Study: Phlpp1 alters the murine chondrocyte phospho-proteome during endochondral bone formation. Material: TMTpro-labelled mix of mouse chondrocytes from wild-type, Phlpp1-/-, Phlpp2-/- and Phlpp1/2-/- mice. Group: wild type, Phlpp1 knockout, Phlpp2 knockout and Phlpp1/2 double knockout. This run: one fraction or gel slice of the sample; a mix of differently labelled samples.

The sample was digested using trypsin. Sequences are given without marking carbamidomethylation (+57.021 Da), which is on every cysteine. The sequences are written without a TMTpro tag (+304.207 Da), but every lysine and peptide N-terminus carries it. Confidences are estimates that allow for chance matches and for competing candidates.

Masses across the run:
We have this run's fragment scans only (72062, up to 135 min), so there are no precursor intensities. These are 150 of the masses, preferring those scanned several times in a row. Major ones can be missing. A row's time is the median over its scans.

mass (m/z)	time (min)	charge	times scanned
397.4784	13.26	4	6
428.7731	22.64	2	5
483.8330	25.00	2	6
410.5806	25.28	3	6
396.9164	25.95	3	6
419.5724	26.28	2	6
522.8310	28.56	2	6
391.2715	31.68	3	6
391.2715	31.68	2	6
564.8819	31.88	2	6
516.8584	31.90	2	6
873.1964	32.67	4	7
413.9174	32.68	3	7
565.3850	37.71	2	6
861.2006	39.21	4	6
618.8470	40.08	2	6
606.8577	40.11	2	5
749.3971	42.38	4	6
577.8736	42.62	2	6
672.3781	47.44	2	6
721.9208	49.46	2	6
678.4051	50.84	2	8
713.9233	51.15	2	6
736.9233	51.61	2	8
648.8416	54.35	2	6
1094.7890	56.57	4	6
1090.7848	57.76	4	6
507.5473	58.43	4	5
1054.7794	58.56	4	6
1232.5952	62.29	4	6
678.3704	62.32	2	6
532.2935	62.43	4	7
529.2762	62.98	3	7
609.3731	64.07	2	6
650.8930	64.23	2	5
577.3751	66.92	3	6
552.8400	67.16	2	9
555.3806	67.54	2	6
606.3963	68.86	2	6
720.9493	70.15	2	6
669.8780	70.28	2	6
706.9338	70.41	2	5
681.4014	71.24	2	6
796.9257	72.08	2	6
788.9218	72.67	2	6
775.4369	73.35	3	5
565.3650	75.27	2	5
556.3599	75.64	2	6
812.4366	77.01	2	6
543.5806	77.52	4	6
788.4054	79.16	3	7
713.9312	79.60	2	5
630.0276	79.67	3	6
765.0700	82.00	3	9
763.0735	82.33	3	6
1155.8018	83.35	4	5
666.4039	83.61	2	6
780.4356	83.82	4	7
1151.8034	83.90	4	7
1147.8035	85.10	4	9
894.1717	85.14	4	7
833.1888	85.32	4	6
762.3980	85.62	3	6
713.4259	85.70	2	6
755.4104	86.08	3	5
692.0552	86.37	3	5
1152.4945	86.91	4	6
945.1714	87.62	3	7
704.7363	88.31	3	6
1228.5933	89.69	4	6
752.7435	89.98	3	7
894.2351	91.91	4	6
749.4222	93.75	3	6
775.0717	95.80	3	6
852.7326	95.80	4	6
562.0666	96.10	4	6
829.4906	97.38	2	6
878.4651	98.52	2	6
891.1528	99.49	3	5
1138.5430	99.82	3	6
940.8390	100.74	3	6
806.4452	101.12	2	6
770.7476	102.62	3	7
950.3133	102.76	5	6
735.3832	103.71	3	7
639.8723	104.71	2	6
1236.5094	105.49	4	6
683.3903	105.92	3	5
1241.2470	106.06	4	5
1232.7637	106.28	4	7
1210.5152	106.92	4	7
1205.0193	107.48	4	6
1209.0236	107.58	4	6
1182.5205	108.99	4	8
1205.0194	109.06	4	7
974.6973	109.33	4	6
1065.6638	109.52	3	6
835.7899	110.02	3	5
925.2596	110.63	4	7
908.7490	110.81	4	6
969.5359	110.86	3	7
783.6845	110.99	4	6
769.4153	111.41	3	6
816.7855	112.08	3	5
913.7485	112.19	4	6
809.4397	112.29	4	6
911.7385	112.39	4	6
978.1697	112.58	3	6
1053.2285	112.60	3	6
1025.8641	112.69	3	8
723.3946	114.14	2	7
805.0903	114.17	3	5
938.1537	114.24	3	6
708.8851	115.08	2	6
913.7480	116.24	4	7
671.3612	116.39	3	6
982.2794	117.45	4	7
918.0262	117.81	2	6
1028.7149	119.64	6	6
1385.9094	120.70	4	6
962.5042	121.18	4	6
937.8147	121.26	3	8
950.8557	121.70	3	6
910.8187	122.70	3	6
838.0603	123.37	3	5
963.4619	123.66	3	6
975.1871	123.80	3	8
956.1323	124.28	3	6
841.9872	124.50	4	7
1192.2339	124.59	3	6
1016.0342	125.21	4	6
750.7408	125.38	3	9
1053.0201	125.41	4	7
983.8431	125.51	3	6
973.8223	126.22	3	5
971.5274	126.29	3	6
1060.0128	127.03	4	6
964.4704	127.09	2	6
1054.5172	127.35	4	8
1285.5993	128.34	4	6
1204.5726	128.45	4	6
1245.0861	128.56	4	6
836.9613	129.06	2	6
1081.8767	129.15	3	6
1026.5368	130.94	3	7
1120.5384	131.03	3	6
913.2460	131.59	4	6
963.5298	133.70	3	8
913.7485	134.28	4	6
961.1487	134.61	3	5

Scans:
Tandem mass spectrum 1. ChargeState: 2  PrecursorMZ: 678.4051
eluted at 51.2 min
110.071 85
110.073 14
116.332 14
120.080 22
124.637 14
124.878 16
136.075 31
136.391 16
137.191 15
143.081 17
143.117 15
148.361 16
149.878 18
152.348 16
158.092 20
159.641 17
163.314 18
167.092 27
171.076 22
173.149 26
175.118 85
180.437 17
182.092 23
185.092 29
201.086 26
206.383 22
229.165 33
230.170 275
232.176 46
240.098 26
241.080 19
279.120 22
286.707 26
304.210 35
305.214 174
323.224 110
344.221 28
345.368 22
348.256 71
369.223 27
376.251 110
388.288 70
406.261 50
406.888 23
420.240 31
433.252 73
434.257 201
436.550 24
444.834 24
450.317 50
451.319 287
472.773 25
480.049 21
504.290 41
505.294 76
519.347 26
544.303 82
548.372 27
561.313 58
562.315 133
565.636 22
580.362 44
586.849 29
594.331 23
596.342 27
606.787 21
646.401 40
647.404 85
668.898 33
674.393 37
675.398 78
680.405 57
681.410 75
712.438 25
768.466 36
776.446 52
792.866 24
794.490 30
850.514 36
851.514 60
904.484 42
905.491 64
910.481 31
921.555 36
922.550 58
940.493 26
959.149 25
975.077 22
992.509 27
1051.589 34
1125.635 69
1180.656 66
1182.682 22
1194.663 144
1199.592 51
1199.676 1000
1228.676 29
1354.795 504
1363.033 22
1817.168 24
Annotation: y1 +K at 451.319, y2 +E at 580.362, y3 +T at 681.410, y4 +I at 794.490, y5 +G at 851.514, y6 +A at 922.550, b1 +E at 434.257, b2 +A at 505.294, b3 +G at 562.315, b4 +I at 675.398, b5 +T at 776.446, b6 +E at 905.491, b3-18 at 544.303, a1 at 406.261, a4 at 647.404, whole tag at 305.214
ID: EAGITEK, probability 99%
From: Triosephosphate isomerase (Tpi1, P17751)

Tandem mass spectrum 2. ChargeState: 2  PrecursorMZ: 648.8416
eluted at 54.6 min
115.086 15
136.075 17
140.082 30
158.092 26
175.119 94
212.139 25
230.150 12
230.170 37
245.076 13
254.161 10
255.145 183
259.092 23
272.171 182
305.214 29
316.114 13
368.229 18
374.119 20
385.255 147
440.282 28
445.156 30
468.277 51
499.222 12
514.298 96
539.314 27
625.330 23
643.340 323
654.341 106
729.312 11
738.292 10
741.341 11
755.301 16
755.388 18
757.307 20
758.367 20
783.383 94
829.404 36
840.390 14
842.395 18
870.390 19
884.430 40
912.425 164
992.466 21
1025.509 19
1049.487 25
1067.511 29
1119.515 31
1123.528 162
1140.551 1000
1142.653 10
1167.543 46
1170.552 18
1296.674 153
Annotation: y1 +R at 175.119, y2 +P at 272.171, y3 +I at 385.255, y4 +E at 514.298, y5 +E at 643.340, y6 +D at 758.367, y7 +A at 829.404, b1 +Y at 468.277, b2 +A at 539.314, b3 +D at 654.341, b4 +E at 783.383, b5 +E at 912.425, b6 +I at 1025.509, y1-17 at 158.092, y2-18 at 254.161, y2-17 at 255.145, y3-17 at 368.229, y5-18 at 625.330, y6-17 at 741.341, a1 at 440.282, a4 at 755.388, a5 at 884.430, prec at 1296.674, DE internal at 245.076, EE internal at 259.092, ADE internal at 316.114, DEE internal at 374.119, ADEE internal at 445.156, imm(Y) at 136.075, whole tag at 305.214
ID: YADEEIPR, probability 99%
From: Filamin-B (Flnb, Q80X90)

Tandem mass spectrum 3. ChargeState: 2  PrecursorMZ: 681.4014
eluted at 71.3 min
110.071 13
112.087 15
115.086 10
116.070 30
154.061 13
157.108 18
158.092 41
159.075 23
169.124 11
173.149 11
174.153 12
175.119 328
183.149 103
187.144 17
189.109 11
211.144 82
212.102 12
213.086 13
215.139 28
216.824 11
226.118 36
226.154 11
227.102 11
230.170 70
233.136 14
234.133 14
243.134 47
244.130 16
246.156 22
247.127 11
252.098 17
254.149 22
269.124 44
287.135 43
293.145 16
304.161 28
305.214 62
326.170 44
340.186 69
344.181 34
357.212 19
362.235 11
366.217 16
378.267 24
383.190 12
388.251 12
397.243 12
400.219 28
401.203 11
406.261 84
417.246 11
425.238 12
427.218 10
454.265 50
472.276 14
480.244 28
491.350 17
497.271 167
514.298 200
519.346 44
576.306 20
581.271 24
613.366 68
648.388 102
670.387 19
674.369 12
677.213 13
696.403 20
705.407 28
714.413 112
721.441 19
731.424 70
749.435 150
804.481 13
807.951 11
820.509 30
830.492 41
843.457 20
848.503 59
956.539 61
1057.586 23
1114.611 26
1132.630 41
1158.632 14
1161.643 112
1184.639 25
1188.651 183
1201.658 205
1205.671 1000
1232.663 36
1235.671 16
Annotation: y1 +R at 175.119, y2 +E at 304.161, y3 +L at 417.246, y4 +P at 514.298, y5 +V at 613.366, y6 +T at 714.413, y7 +E at 843.457, y8 +L at 956.539, b1 +T at 406.261, b2 +L at 519.346, b3 +E at 648.388, b4 +T at 749.435, b5 +V at 848.503, y1-18 at 157.108, y1-17 at 158.092, y2-17 at 287.135, y3-17 at 400.219, y4-17 at 497.271, y6-18 at 696.403, b4-18 at 731.424, b5-18 at 830.492, a1 at 378.267, a2 at 491.350, a4 at 721.441, a5 at 820.509, LET-18 internal at 326.170, PLE internal at 340.186, LET internal at 344.181, ETVP internal at 427.218, imm(R-17) at 112.087, whole tag at 305.214
ID: TLETVPLER, probability 99%
From: Heterogeneous nuclear ribonucleoproteins A2/B1 (Hnrnpa2b1, O88569)

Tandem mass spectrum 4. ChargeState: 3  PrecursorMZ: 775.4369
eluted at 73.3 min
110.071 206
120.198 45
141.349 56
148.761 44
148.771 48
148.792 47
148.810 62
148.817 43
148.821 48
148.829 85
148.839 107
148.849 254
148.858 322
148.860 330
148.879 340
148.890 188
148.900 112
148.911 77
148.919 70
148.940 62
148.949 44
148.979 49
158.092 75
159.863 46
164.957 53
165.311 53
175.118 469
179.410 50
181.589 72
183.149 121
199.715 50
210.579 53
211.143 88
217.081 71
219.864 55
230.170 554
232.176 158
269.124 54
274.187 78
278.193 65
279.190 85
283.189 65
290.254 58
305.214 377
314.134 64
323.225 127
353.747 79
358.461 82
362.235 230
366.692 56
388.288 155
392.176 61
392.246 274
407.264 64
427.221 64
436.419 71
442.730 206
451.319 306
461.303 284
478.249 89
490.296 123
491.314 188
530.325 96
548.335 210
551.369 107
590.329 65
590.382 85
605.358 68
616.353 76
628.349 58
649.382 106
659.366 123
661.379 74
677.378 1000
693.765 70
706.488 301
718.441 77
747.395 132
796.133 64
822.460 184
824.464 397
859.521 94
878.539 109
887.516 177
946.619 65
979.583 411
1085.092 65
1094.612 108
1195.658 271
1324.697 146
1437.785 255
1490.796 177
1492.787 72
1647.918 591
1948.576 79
Annotation: y1 +R at 175.118, y2 +V at 274.187, y3 +K at 706.488, y3^2 at 353.747, y5 +GD at 878.539, y6 +T at 979.583, y6^2 at 490.296, y7 +D at 1094.612, y8 +T at 1195.658, y9 +E at 1324.697, y10 +L at 1437.785, y12 +PL at 1647.918, y12^2 at 824.464, b1 +G at 362.235, b2 +V at 461.303, b3 +S at 548.335, b4 +E at 677.378, b6 +PL at 887.516, y1-17 at 158.092, b3-18 at 530.325, b4-18 at 659.366, a4 at 649.382, a6 at 859.521, PL-28 internal at 183.149, PL internal at 211.143, SE internal at 217.081, SEP internal at 314.134, SEPL internal at 427.221, GDK internal at 605.358, whole tag at 305.214
ID: GVSEPLLETDTGDKVR, probability 99%
From: Lysosomal alpha-mannosidase (Man2b1, O09159)

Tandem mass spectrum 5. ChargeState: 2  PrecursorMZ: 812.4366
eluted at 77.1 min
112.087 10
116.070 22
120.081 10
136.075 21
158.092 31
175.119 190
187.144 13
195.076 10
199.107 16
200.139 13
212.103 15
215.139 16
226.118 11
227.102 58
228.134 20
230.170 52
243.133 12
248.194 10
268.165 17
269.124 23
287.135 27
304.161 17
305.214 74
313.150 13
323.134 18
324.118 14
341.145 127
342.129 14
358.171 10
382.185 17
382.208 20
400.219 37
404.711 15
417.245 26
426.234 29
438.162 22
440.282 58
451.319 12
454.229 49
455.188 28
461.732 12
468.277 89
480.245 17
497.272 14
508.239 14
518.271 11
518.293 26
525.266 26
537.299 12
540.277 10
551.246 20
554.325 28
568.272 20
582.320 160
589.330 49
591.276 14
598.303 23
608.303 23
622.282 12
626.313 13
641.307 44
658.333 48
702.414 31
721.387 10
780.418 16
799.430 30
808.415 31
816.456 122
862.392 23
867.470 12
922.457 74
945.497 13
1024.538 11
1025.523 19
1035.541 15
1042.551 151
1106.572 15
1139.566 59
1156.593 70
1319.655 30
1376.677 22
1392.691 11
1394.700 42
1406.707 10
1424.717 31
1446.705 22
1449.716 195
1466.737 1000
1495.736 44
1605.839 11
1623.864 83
Annotation: y1 +R at 175.119, y2 +E at 304.161, y3 +L at 417.245, y4 +T at 518.293, y5 +A at 589.330, y6 +L at 702.414, y7 +N at 816.456, y8 +E at 945.497, y9 +P at 1042.551, y10 +N at 1156.593, b1 +Y at 468.277, b2 +N at 582.320, b4 +PE at 808.415, b5 +N at 922.457, b6 +L at 1035.541, b7 +A at 1106.572, y1-17 at 158.092, y2-17 at 287.135, y3-17 at 400.219, y7-17 at 799.430, y9-18 at 1024.538, y9-17 at 1025.523, y10-17 at 1139.566, a1 at 440.282, a2 at 554.325, a4 at 780.418, prec at 1623.864, NPE-18 internal at 323.134, NPE internal at 341.145, PENL internal at 454.229, NPEN internal at 455.188, PENLA internal at 525.266, PENLAT internal at 626.313, imm(R-17) at 112.087, imm(Y) at 136.075, whole tag at 305.214
ID: YNPENLATLER, probability 99%
From: Eukaryotic translation initiation factor 3 subunit K (Eif3k, Q9DBZ5)

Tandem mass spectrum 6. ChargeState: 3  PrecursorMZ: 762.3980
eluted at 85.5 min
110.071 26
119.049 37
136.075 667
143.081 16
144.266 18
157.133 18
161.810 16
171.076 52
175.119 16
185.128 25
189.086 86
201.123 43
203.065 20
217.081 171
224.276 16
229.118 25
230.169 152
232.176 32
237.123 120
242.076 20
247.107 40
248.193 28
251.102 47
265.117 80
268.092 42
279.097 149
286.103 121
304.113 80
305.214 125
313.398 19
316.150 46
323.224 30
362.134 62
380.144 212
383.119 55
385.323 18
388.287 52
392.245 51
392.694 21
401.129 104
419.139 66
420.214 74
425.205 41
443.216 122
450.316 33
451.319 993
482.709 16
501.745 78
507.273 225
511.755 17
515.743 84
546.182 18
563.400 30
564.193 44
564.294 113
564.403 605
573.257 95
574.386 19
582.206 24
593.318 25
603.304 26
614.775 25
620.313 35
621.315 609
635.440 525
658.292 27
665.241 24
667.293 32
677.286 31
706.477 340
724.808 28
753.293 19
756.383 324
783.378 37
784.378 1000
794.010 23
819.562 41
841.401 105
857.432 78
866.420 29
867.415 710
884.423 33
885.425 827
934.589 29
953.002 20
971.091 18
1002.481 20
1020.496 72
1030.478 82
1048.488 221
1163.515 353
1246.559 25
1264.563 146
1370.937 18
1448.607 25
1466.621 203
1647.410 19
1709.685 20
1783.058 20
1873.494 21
Annotation: y1 +K at 451.319, y2 +I at 564.403, y3 +A at 635.440, y4 +A at 706.477, y5 +L at 819.562, y6 +D at 934.589, b1 +S at 392.245, b2 +D at 507.273, b3 +G at 564.294, b4 +G at 621.315, b5 +Y at 784.378, b6 +T at 885.425, b7 +Y at 1048.488, b8 +D at 1163.515, b9 +T at 1264.563, b11 +SD at 1466.621, b4-18 at 603.304, b6-18 at 867.415, b7-18 at 1030.478, b9-18 at 1246.559, b11-18 at 1448.607, a4 at 593.318, a5 at 756.383, a6 at 857.432, a7 at 1020.496, AA internal at 143.081, LA-28 internal at 157.133, TS-18 internal at 171.076, LA internal at 185.128, TS internal at 189.086, DL-28 internal at 201.123, SD internal at 203.065, DT internal at 217.081, DL internal at 229.118, YT-28 internal at 237.123, YT-18 internal at 247.107, YD-28 internal at 251.102, YT internal at 265.117, YD internal at 279.097, DTS-18 internal at 286.103, DTS internal at 304.113, SDL internal at 316.150, TYD-18 internal at 362.134, TYD internal at 380.144, DTSD internal at 419.139, imm(Y) at 136.075, whole tag at 305.214
ID: SDGGYTYDTSDLAAIK, probability 99%
From: Arginine--tRNA ligase, cytoplasmic (Rars1, Q9D0I9)

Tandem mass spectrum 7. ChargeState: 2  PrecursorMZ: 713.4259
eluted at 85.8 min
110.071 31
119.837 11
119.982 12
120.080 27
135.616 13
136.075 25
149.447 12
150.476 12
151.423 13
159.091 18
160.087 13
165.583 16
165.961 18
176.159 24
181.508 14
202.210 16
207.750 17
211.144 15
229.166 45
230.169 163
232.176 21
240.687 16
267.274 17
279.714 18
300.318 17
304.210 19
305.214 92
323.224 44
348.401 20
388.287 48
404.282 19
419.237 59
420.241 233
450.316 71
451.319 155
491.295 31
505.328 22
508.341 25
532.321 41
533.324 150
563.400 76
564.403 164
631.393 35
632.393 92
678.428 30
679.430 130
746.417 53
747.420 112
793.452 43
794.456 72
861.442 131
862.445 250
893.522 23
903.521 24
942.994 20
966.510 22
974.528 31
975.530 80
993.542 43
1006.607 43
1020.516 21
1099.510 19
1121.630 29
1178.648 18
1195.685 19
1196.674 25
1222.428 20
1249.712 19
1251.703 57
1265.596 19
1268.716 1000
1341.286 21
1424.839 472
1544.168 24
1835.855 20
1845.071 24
Annotation: y1 +K at 451.319, y2 +L at 564.403, y3 +D at 679.430, y4 +D at 794.456, y5 +V at 893.522, y6 +L at 1006.607, b1 +D at 420.241, b2 +L at 533.324, b3 +V at 632.393, b4 +D at 747.420, b5 +D at 862.445, b6 +L at 975.530, a2 at 505.328, whole tag at 305.214
ID: DLVDDLK, probability 99%
From: Annexin A5 (Anxa5, P48036)

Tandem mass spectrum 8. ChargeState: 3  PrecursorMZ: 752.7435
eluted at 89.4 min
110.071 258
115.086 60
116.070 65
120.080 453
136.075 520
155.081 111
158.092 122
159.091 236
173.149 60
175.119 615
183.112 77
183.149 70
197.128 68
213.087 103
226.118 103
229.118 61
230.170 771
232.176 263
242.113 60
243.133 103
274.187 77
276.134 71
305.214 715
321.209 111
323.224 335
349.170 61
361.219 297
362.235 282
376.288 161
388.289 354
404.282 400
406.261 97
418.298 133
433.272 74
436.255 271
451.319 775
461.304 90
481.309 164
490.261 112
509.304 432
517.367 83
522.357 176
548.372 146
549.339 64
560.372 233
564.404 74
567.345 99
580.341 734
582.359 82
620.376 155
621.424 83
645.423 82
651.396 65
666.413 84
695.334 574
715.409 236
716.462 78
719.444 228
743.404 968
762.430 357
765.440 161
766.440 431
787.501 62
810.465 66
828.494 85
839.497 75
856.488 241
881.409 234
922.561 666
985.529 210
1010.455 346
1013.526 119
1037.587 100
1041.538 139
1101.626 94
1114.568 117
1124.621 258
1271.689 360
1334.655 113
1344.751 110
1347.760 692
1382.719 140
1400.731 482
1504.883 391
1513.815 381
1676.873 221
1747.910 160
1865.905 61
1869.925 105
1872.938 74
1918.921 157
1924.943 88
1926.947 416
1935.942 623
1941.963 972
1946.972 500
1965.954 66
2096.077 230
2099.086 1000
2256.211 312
Annotation: y1 +R at 175.119, y2 +V at 274.187, y3 +S at 361.219, y4 +E at 490.261, y5 +K at 922.561, y6 +D at 1037.587, y7 +S at 1124.621, y8 +F at 1271.689, y9 +E at 1400.731, y10 +I at 1513.815, y11 +Y at 1676.873, y12 +A at 1747.910, b1 +G at 362.235, b2 +F at 509.304, b3 +A at 580.341, b4 +Y at 743.404, b5 +I at 856.488, b6 +E at 985.529, b9 +FSD at 1334.655, y1-17 at 158.092, y9-18 at 1382.719, a2 at 481.309, a4 at 715.409, a5 at 828.494, prec at 2256.211, imm(F) at 120.080, imm(Y) at 136.075, whole tag at 305.214
ID: GFAYIEFSDKESVR, probability 99%
From: Polyadenylate-binding protein 2 (Pabpn1, Q8CCS6)
Further peaks fit a co-eluting peptide: VYVSGLMK/2 at m/z 752.96, with y1 at 451.319, b2 at 567.345, y2 at 582.359, b3 at 666.413, b5 at 810.465, y5 at 839.497, y7 at 1101.626

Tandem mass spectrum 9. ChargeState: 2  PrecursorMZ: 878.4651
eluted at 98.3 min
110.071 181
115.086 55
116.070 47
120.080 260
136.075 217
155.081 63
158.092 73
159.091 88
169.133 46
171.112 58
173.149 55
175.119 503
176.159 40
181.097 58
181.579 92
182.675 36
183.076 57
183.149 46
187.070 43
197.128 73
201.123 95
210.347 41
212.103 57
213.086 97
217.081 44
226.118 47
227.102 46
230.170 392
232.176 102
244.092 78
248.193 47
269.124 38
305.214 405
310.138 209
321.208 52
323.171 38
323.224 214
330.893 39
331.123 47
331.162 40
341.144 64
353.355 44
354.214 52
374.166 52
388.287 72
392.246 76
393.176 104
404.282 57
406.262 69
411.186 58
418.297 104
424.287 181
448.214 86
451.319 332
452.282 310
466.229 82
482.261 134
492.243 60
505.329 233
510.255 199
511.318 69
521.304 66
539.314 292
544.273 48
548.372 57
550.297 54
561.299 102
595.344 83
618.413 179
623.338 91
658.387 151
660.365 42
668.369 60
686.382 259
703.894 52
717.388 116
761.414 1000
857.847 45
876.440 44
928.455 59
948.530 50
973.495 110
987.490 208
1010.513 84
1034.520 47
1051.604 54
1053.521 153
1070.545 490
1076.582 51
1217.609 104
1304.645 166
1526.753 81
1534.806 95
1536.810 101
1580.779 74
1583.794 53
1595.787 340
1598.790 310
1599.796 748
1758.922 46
Annotation: y1 +R at 175.119, y4 +GSE at 448.214, y5 +I at 561.299, y6 +V at 660.365, y7 +T at 761.414, y8 +D at 876.440, y9 +P at 973.495, y10 +P at 1070.545, y11 +F at 1217.609, y12 +S at 1304.645, b1 +F at 452.282, b2 +S at 539.314, b3 +F at 686.382, y1-17 at 158.092, y3-17 at 374.166, y5-17 at 544.273, y10-17 at 1053.521, b2-18 at 521.304, b3-18 at 668.369, a1 at 424.287, a2 at 511.318, a3 at 658.387, PPD internal at 310.138, PPDT internal at 411.186, PPDTV internal at 510.255, PPDTVI internal at 623.338, imm(F) at 120.080, whole tag at 305.214
ID: FSFPPDTVIGSER, probability 99%
From: CD109 antigen (Cd109, Q8R422)

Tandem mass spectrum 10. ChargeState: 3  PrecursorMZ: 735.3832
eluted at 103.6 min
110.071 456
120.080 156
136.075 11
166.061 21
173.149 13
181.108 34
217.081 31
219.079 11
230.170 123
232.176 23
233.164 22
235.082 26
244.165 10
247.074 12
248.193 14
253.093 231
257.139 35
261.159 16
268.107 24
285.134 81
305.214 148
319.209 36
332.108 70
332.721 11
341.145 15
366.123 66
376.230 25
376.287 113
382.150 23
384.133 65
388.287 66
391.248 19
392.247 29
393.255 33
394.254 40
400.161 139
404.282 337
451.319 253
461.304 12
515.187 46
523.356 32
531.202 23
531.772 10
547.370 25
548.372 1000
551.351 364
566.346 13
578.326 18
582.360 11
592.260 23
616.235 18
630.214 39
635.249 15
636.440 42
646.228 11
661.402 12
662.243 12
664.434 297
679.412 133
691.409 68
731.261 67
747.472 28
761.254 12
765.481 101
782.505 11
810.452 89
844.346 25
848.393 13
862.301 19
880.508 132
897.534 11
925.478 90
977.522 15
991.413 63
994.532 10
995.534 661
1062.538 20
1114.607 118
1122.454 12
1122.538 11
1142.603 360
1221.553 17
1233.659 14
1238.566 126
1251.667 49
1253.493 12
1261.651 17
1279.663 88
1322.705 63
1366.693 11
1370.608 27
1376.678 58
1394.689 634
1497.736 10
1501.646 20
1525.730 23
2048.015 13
Annotation: y1 +K at 451.319, y2 +P at 548.372, y3 +M at 679.412, y4 +M at 810.452, y5 +D at 925.478, y6 +H at 1062.538, y6^2 at 531.772, b1 +V at 404.282, b2 +F at 551.351, b3 +I at 664.434, b4 +T at 765.481, b5 +D at 880.508, b6 +D at 995.534, b7 +F at 1142.603, b8 +H at 1279.663, b9 +D at 1394.689, b10 +M at 1525.730, y3-18 at 661.402, b4-18 at 747.472, b6-18 at 977.522, b8-18 at 1261.651, b9-18 at 1376.678, a1 at 376.287, a2 at 523.356, a3 at 636.440, a7 at 1114.607, a8 at 1251.667, a9 at 1366.693, a10 at 1497.736, TD internal at 217.081, DM-28 internal at 219.079, FI-28 internal at 233.164, DM internal at 247.074, HD internal at 253.093, FH-28 internal at 257.139, FI internal at 261.159, FH internal at 285.134, TDD internal at 332.108, HDM internal at 384.133, DFH internal at 400.161, DDFH internal at 515.187, FHDM internal at 531.202, imm(H) at 110.071, imm(F) at 120.080, whole tag at 305.214
ID: VFITDDFHDMMPK, probability 99%
From: Endoplasmin (Hsp90b1, P08113)

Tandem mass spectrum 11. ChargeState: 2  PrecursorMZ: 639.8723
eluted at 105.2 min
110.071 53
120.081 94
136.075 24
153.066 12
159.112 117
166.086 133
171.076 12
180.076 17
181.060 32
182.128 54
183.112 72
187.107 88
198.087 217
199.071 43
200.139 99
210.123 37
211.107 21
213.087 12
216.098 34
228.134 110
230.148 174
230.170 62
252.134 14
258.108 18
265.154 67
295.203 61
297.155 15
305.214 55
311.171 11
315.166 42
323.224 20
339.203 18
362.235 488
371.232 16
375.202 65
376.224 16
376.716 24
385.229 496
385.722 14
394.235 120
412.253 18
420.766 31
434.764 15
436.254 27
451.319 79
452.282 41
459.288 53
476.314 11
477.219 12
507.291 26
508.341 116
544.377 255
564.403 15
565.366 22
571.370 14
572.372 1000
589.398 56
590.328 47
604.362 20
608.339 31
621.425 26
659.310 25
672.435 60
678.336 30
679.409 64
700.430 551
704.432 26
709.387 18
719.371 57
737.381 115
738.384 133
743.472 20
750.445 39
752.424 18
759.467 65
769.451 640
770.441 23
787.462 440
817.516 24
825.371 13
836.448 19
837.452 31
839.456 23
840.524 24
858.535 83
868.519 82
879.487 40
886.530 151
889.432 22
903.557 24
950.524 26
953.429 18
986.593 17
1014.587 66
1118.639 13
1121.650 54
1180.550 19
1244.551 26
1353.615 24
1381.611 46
Annotation: y1 +F at 166.086, y2 +V at 265.154, b1 +G at 362.235, b2 +P at 459.288, b3 +L at 572.372, b4 +Q at 700.430, b5 +S at 787.462, b6 +V at 886.530, b7 +Q at 1014.587, y3-18 at 375.202, b5-18 at 769.451, b5-17 at 770.441, b6-18 at 868.519, a3 at 544.377, a4 at 672.435, a5 at 759.467, a6 at 858.535, a7 at 986.593, SV-28 internal at 159.112, SV internal at 187.107, QS-18 internal at 198.087, VQ-28 internal at 200.139, QS internal at 216.098, VQ internal at 228.134, QSV-18 internal at 297.155, QSV internal at 315.166, PLQ internal at 339.203, imm(F) at 120.081, whole tag at 305.214
ID: GPLQSVQVF, probability 99%
From: Small ribosomal subunit protein uS9 (Rps16, P14131)

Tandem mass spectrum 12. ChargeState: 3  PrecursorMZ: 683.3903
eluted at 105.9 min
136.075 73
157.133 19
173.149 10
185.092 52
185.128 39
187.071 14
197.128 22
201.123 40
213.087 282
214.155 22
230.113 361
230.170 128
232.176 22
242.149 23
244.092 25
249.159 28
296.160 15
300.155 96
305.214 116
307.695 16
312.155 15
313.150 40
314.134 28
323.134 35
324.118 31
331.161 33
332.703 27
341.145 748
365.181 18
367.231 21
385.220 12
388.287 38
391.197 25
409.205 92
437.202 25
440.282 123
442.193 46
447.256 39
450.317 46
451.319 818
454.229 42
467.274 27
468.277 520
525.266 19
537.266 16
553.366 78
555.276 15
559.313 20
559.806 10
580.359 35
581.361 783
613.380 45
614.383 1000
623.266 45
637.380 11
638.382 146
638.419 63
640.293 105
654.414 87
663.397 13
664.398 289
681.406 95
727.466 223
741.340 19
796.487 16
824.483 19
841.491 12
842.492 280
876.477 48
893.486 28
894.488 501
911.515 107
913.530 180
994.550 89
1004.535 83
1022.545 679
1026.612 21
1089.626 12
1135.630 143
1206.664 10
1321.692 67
Annotation: y1 +K at 451.319, y2 +Y at 614.383, y2^2 at 307.695, y3 +L at 727.466, y4 +D at 842.492, y5 +A at 913.530, y6 +L at 1026.612, b1 +Y at 468.277, b2 +I at 581.361, b5 +TPD at 894.488, b6 +Q at 1022.545, b7 +L at 1135.630, b8 +A at 1206.664, b9 +D at 1321.692, y4-18 at 824.483, b3-18 at 664.398, b5-18 at 876.477, b6-18 at 1004.535, a1 at 440.282, a2 at 553.366, a3 at 654.414, a6 at 994.550, LA-28 internal at 157.133, PD-28 internal at 185.092, LA internal at 185.128, AD internal at 187.071, PD internal at 213.087, QL-28 internal at 214.155, QL internal at 242.149, DQ internal at 244.092, LAD internal at 300.155, TPD internal at 314.134, PDQ internal at 341.145, TPDQ internal at 442.193, PDQL internal at 454.229, PDQLA internal at 525.266, PDQLAD internal at 640.293, imm(Y) at 136.075, whole tag at 305.214
ID: YITPDQLADLYK, probability 99%
From: Alpha-enolase (Eno1, P17182)

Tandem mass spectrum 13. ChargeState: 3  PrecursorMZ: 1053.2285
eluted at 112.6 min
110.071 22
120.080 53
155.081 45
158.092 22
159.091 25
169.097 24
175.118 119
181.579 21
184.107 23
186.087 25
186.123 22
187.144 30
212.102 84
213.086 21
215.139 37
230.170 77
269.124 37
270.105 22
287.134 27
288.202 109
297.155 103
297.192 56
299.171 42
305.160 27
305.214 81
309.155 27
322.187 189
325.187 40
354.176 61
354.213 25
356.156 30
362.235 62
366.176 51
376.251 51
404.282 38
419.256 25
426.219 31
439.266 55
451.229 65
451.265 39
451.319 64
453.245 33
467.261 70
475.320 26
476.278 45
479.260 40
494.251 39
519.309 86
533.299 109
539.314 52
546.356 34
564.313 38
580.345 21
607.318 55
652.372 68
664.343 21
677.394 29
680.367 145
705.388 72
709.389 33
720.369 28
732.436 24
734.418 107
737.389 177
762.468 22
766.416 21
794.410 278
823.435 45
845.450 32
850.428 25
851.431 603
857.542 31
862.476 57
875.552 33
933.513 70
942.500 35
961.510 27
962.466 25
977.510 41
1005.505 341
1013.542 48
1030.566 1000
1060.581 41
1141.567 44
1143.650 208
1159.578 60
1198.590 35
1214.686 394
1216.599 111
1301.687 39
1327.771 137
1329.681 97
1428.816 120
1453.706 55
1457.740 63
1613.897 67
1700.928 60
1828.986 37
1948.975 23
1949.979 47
Annotation: y1 +R at 175.118, y2 +F at 322.187, y3 +E at 451.229, y4 +I at 564.313, y5 +L at 677.394, y6 +G at 734.418, y7 +Q at 862.476, y8 +A at 933.513, y8^2 at 467.261, y9 +P at 1030.566, y10 +L at 1143.650, y11 +A at 1214.686, y12 +I at 1327.771, y13 +T at 1428.816, y15 +GQ at 1613.897, y16 +S at 1700.928, y17 +Q at 1828.986, b1 +G at 362.235, b2 +G at 419.256, b3 +G at 476.278, b4 +G at 533.299, b5 +F at 680.367, b6 +G at 737.389, b7 +G at 794.410, b8 +G at 851.431, b10 +PG at 1005.505, b12 +PG at 1159.578, b13 +G at 1216.599, b14 +L at 1329.681, b15 +Q at 1457.740, y1-17 at 158.092, y2-17 at 305.160, y7-17 at 845.450, y9-17 at 1013.542, b12-18 at 1141.567, b13-18 at 1198.590, a5 at 652.372, a6 at 709.389, a7 at 766.416, a8 at 823.435, a10 at 977.510, a14 at 1301.687, GP internal at 155.081, PA internal at 169.097, GQ internal at 186.087, TI-28 internal at 187.144, GGP internal at 212.102, TI internal at 215.139, GGGP internal at 269.124, GQT internal at 287.134, PAQ internal at 297.155, GLQ internal at 299.171, GPGP internal at 309.155, PGGL internal at 325.187, PAQG internal at 354.176, PGPGG internal at 366.176, PGGLQ internal at 453.245, PGPGGL internal at 479.260, PAQGLI internal at 580.345, imm(F) at 120.080, whole tag at 305.214
ID: GGGGFGGGPGPGGLQSGQTIALPAQGLIEFR, probability 99%
From: Transcriptional regulator protein Pur-beta (Purb, O35295)

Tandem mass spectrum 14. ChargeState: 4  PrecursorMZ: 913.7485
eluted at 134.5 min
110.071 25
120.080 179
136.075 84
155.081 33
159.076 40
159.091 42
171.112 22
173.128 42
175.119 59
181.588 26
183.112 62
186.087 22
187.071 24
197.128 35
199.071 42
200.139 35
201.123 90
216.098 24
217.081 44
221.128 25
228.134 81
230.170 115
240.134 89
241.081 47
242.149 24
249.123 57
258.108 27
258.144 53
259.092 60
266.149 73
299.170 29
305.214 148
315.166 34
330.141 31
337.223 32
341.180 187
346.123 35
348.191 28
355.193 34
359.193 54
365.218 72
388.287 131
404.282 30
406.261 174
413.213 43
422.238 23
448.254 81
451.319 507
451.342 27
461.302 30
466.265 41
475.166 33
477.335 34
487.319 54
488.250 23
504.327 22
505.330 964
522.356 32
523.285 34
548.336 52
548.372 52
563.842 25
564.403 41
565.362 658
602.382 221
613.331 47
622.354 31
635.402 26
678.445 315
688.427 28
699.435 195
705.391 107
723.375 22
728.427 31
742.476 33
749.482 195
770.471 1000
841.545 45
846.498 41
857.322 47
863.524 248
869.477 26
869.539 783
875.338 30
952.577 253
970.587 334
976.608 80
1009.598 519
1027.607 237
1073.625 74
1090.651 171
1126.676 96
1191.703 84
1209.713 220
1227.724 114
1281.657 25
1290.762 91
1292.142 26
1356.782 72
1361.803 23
Annotation: y1 +K at 451.319, y2 +N at 565.362, y3 +I at 678.445, y4 +A at 749.482, y5 +N at 863.524, y6 +L at 976.608, y7 +N at 1090.651, y9 +SI at 1290.762, y10 +A at 1361.803, b1 +T at 406.261, b2 +V at 505.330, b3 +P at 602.382, b4 +P at 699.435, b5 +A at 770.471, b6 +V at 869.539, b7 +T at 970.587, b8 +G at 1027.607, b9 +V at 1126.676, b10 +T at 1227.724, y2-17 at 548.336, y5-17 at 846.498, y7-17 at 1073.625, b2-18 at 487.319, b7-18 at 952.577, b8-18 at 1009.598, b10-18 at 1209.713, b11-18 at 1356.782, a2 at 477.335, a5 at 742.476, a6 at 841.545, TG internal at 159.076, AV internal at 171.112, VT-28 internal at 173.128, VT-18 internal at 183.112, GQ internal at 186.087, VP internal at 197.128, SE-18 internal at 199.071, IN-28 internal at 200.139, VT internal at 201.123, QS internal at 216.098, SE internal at 217.081, TF-28 internal at 221.128, IN internal at 228.134, VTG-18 internal at 240.134, EE-18 internal at 241.081, TF internal at 249.123, VTG internal at 258.144, EE internal at 259.092, PPA internal at 266.149, LNA internal at 299.170, SIN internal at 315.166, SGGQ internal at 330.141, SEE internal at 346.123, VTF internal at 348.191, TGVT internal at 359.193, VPPA internal at 365.218, NLNA internal at 413.213, PPAVT internal at 466.265, SEEE internal at 475.166, PPAVTG internal at 523.285, imm(F) at 120.080, whole tag at 305.214
ID: TVPPAVTGVTFLSGGQSEEEASINLNAINK, probability 99%
From: Fructose-bisphosphate aldolase A (Aldoa, P05064)

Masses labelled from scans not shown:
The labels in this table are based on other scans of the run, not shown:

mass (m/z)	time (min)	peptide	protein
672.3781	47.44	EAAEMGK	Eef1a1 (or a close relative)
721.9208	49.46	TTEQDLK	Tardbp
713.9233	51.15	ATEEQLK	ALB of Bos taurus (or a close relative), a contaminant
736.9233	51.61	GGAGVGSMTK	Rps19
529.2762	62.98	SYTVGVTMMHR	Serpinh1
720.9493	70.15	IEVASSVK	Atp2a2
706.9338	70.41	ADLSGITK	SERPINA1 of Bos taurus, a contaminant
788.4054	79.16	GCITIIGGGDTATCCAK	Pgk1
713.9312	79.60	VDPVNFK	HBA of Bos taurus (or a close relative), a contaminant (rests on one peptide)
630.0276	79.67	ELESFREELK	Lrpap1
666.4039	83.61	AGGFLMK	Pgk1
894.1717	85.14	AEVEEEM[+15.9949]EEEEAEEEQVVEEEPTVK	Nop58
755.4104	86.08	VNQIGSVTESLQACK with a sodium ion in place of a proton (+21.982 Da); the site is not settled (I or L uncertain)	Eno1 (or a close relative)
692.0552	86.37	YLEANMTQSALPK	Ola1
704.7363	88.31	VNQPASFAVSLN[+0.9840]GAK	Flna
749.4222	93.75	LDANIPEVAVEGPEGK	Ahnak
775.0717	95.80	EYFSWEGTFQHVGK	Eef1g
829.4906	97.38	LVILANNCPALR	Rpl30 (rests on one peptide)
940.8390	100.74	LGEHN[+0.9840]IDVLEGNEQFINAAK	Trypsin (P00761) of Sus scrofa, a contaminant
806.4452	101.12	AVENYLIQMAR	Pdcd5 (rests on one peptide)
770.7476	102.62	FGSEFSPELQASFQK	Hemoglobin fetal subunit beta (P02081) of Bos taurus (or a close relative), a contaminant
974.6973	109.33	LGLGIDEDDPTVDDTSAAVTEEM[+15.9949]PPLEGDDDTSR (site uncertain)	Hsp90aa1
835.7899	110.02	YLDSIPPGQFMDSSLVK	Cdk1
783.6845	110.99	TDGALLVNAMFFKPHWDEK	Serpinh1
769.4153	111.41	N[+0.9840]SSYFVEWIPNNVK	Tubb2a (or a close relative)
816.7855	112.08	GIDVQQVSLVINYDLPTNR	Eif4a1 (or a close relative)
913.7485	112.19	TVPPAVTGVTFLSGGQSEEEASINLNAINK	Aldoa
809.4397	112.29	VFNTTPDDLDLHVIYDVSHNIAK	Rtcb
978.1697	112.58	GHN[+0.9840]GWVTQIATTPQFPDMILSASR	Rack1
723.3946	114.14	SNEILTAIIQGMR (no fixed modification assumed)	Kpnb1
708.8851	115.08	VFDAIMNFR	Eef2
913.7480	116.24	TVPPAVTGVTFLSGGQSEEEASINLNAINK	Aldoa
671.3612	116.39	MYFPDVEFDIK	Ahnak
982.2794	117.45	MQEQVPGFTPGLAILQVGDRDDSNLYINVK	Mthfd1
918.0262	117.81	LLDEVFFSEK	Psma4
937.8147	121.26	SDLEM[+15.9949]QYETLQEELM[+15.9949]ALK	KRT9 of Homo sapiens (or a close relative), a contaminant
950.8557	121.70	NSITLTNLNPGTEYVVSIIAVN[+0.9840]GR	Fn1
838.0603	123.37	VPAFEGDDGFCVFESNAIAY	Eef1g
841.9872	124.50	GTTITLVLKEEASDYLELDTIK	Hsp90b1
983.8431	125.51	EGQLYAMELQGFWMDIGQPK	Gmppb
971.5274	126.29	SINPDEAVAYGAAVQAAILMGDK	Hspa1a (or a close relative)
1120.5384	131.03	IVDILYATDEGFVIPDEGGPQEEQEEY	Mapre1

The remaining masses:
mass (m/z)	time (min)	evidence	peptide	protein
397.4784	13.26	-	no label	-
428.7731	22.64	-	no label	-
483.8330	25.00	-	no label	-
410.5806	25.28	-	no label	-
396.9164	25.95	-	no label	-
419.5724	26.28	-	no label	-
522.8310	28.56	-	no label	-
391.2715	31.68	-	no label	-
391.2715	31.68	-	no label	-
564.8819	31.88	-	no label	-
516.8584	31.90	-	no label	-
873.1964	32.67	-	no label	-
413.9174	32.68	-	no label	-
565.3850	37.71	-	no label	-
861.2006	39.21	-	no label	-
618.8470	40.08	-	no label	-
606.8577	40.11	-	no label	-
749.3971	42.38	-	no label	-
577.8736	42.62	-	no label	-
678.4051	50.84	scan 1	EAGITEK	Tpi1
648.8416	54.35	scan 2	YADEEIPR	Flnb
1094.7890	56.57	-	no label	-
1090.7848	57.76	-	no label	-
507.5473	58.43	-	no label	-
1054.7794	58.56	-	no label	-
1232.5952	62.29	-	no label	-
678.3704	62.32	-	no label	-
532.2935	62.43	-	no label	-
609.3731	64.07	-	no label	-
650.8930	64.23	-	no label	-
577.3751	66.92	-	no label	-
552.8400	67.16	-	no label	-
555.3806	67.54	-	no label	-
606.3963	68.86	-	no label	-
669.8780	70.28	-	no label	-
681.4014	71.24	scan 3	TLETVPLER	Hnrnpa2b1
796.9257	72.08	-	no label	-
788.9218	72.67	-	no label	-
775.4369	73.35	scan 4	GVSEPLLETDTGDKVR	Man2b1
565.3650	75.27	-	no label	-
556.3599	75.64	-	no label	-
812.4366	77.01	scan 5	YNPENLATLER	Eif3k
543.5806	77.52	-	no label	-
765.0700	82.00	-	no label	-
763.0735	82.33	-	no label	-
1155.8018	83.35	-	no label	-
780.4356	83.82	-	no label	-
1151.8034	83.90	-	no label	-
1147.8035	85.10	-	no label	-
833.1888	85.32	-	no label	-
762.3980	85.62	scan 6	SDGGYTYDTSDLAAIK	Rars1
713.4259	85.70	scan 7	DLVDDLK	Anxa5
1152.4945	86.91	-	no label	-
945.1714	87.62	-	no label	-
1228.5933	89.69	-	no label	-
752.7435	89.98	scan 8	GFAYIEFSDKESVR	Pabpn1
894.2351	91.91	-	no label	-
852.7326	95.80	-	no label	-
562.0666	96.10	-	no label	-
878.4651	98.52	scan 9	FSFPPDTVIGSER	Cd109
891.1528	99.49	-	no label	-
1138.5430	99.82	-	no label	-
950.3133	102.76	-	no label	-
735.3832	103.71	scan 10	VFITDDFHDMMPK	Hsp90b1
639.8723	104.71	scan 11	GPLQSVQVF	Rps16
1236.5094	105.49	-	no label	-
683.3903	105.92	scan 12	YITPDQLADLYK	Eno1
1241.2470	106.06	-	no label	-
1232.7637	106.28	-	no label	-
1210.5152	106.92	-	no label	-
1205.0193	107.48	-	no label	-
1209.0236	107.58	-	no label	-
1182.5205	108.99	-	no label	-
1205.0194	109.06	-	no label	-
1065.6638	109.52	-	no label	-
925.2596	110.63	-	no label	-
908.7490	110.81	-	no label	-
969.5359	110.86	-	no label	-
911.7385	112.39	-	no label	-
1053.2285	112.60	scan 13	GGGGFGGGPGPGGLQSGQTIALPAQGLIEFR	Purb
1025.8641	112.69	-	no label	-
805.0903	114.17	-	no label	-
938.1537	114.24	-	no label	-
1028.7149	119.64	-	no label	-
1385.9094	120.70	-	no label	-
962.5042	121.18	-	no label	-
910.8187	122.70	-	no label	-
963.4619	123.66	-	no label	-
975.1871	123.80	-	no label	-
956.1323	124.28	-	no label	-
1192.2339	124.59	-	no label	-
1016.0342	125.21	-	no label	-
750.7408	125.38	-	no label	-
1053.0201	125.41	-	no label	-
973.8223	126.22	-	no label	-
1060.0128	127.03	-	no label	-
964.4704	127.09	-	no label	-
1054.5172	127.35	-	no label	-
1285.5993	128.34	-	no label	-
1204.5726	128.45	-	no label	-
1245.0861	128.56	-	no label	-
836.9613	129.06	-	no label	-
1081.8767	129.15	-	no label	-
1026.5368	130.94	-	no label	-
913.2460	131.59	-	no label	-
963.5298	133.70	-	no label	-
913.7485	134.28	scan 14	TVPPAVTGVTFLSGGQSEEEASINLNAINK	Aldoa
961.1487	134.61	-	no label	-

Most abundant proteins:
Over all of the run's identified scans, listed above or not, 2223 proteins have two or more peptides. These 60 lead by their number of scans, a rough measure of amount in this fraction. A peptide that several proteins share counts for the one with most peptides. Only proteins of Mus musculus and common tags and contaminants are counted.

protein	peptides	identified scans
Alpha-enolase (Eno1, P17182)	20	150
AHNAK nucleoprotein (Ahnak, E9Q616)	44	104
Myosin-9 (Myh9, Q8VDD5)	37	99
Collagen alpha-3(VI) chain (Col6a3, E9PWQ3)	44	95
Collagen alpha-1(II) chain (Col2a1, P28481)	34	93
Elongation factor 2 (Eef2, P58252)	26	92
Heat shock cognate 71 kDa protein (Hspa8, P63017)	26	88
Endoplasmin (Hsp90b1, P08113)	26	88
Actin, cytoplasmic 2 (Actg1, P63260) (or a close relative)	20	86
Keratin, type II cytoskeletal 1 (KRT1, P04264, Homo sapiens), a common contaminant	28	85
Endoplasmic reticulum chaperone BiP (Hspa5, P20029)	25	85
Elongation factor 1-alpha 1 (Eef1a1, P10126)	18	85
Plectin (Plec, Q9QXS1)	46	84
Cytoplasmic dynein 1 heavy chain 1 (Dync1h1, Q9JHU4)	43	83
Trypsin (P00761, Sus scrofa), a common contaminant	5	82
Phosphoglycerate kinase 1 (Pgk1, P09411)	17	79
Vimentin (Vim, P20152)	29	73
Heat shock protein HSP 90-beta (Hsp90ab1, P11499)	21	70
Serpin H1 (Serpinh1, P19324)	22	68
Protein disulfide-isomerase (P4hb, P09103)	27	63
Serine protease 1 (PRSS1, P00760, Bos taurus), a common contaminant	5	61
Ras GTPase-activating-like protein IQGAP1 (Iqgap1, Q9JKF1)	27	60
Filamin-B (Flnb, Q80X90)	29	56
Pyruvate kinase PKM (Pkm, P52480)	23	56
T-complex protein 1 subunit beta (Cct2, P80314)	8	56
Fibronectin (Fn1, P11276)	22	54
Albumin (ALB, P02769, Bos taurus), a common contaminant	23	53
Transitional endoplasmic reticulum ATPase (Vcp, Q01853)	22	53
Clathrin heavy chain 1 (Cltc, Q68FD5)	26	52
Tubulin alpha-1A chain (Tuba1a, P68369) (or a close relative)	16	51
Reticulon-4 (Rtn4, Q99P72)	6	51
Glyceraldehyde-3-phosphate dehydrogenase (Gapdh, P16858)	21	50
Fructose-bisphosphate aldolase A (Aldoa, P05064)	14	47
Filamin-A (Flna, Q8BTM8)	21	46
Alpha-1-antiproteinase (SERPINA1, P34955, Bos taurus), a common contaminant	11	46
Proliferation-associated protein 2G4 (Pa2g4, P50580)	6	45
Talin-1 (Tln1, P26039)	22	44
Nucleolin (Ncl, P09405)	19	42
Ribosome-binding protein 1 (Rrbp1, Q99PL5)	22	41
Protein disulfide-isomerase A3 (Pdia3, P27773)	17	41
Histone H2B type 1-C/E/G (H2bc4, Q6ZWY9) (or a close relative)	8	41
Alanine--tRNA ligase, cytoplasmic (Aars1, Q8BGQ7)	21	40
Tubulin beta-2A chain (Tubb2a, Q7TMM9)	15	39
L-lactate dehydrogenase A chain (Ldha, P06151)	14	39
Annexin A2 (Anxa2, P07356)	11	39
Heat shock protein HSP 90-alpha (Hsp90aa1, P07901)	6	39
Collagen alpha-1(XI) chain (Col11a1, Q61245)	16	38
Cytoskeleton-associated protein 4 (Ckap4, Q8BMK4)	15	38
Elongation factor 1-gamma (Eef1g, Q9D8N0)	12	38
Small ribosomal subunit protein eS6 (Rps6, P62754)	6	38
ATP synthase F(1) complex catalytic subunit beta, mitochondrial (Atp5f1b, P56480)	14	37
Triosephosphate isomerase (Tpi1, P17751)	11	37
Annexin A6 (Anxa6, P14824)	16	36
60 kDa heat shock protein, mitochondrial (Hspd1, P63038)	14	36
Calreticulin (Calr, P14211)	12	36
Annexin A5 (Anxa5, P48036)	12	36
Keratin, type I cytoskeletal 10 (KRT10, P13645, Homo sapiens), a common contaminant	10	36
Fascin (Fscn1, Q61553)	7	35
Polyadenylate-binding protein 1 (Pabpc1, P29341)	16	34
Collagen alpha-2(XI) chain (Col11a2, Q64739)	12	34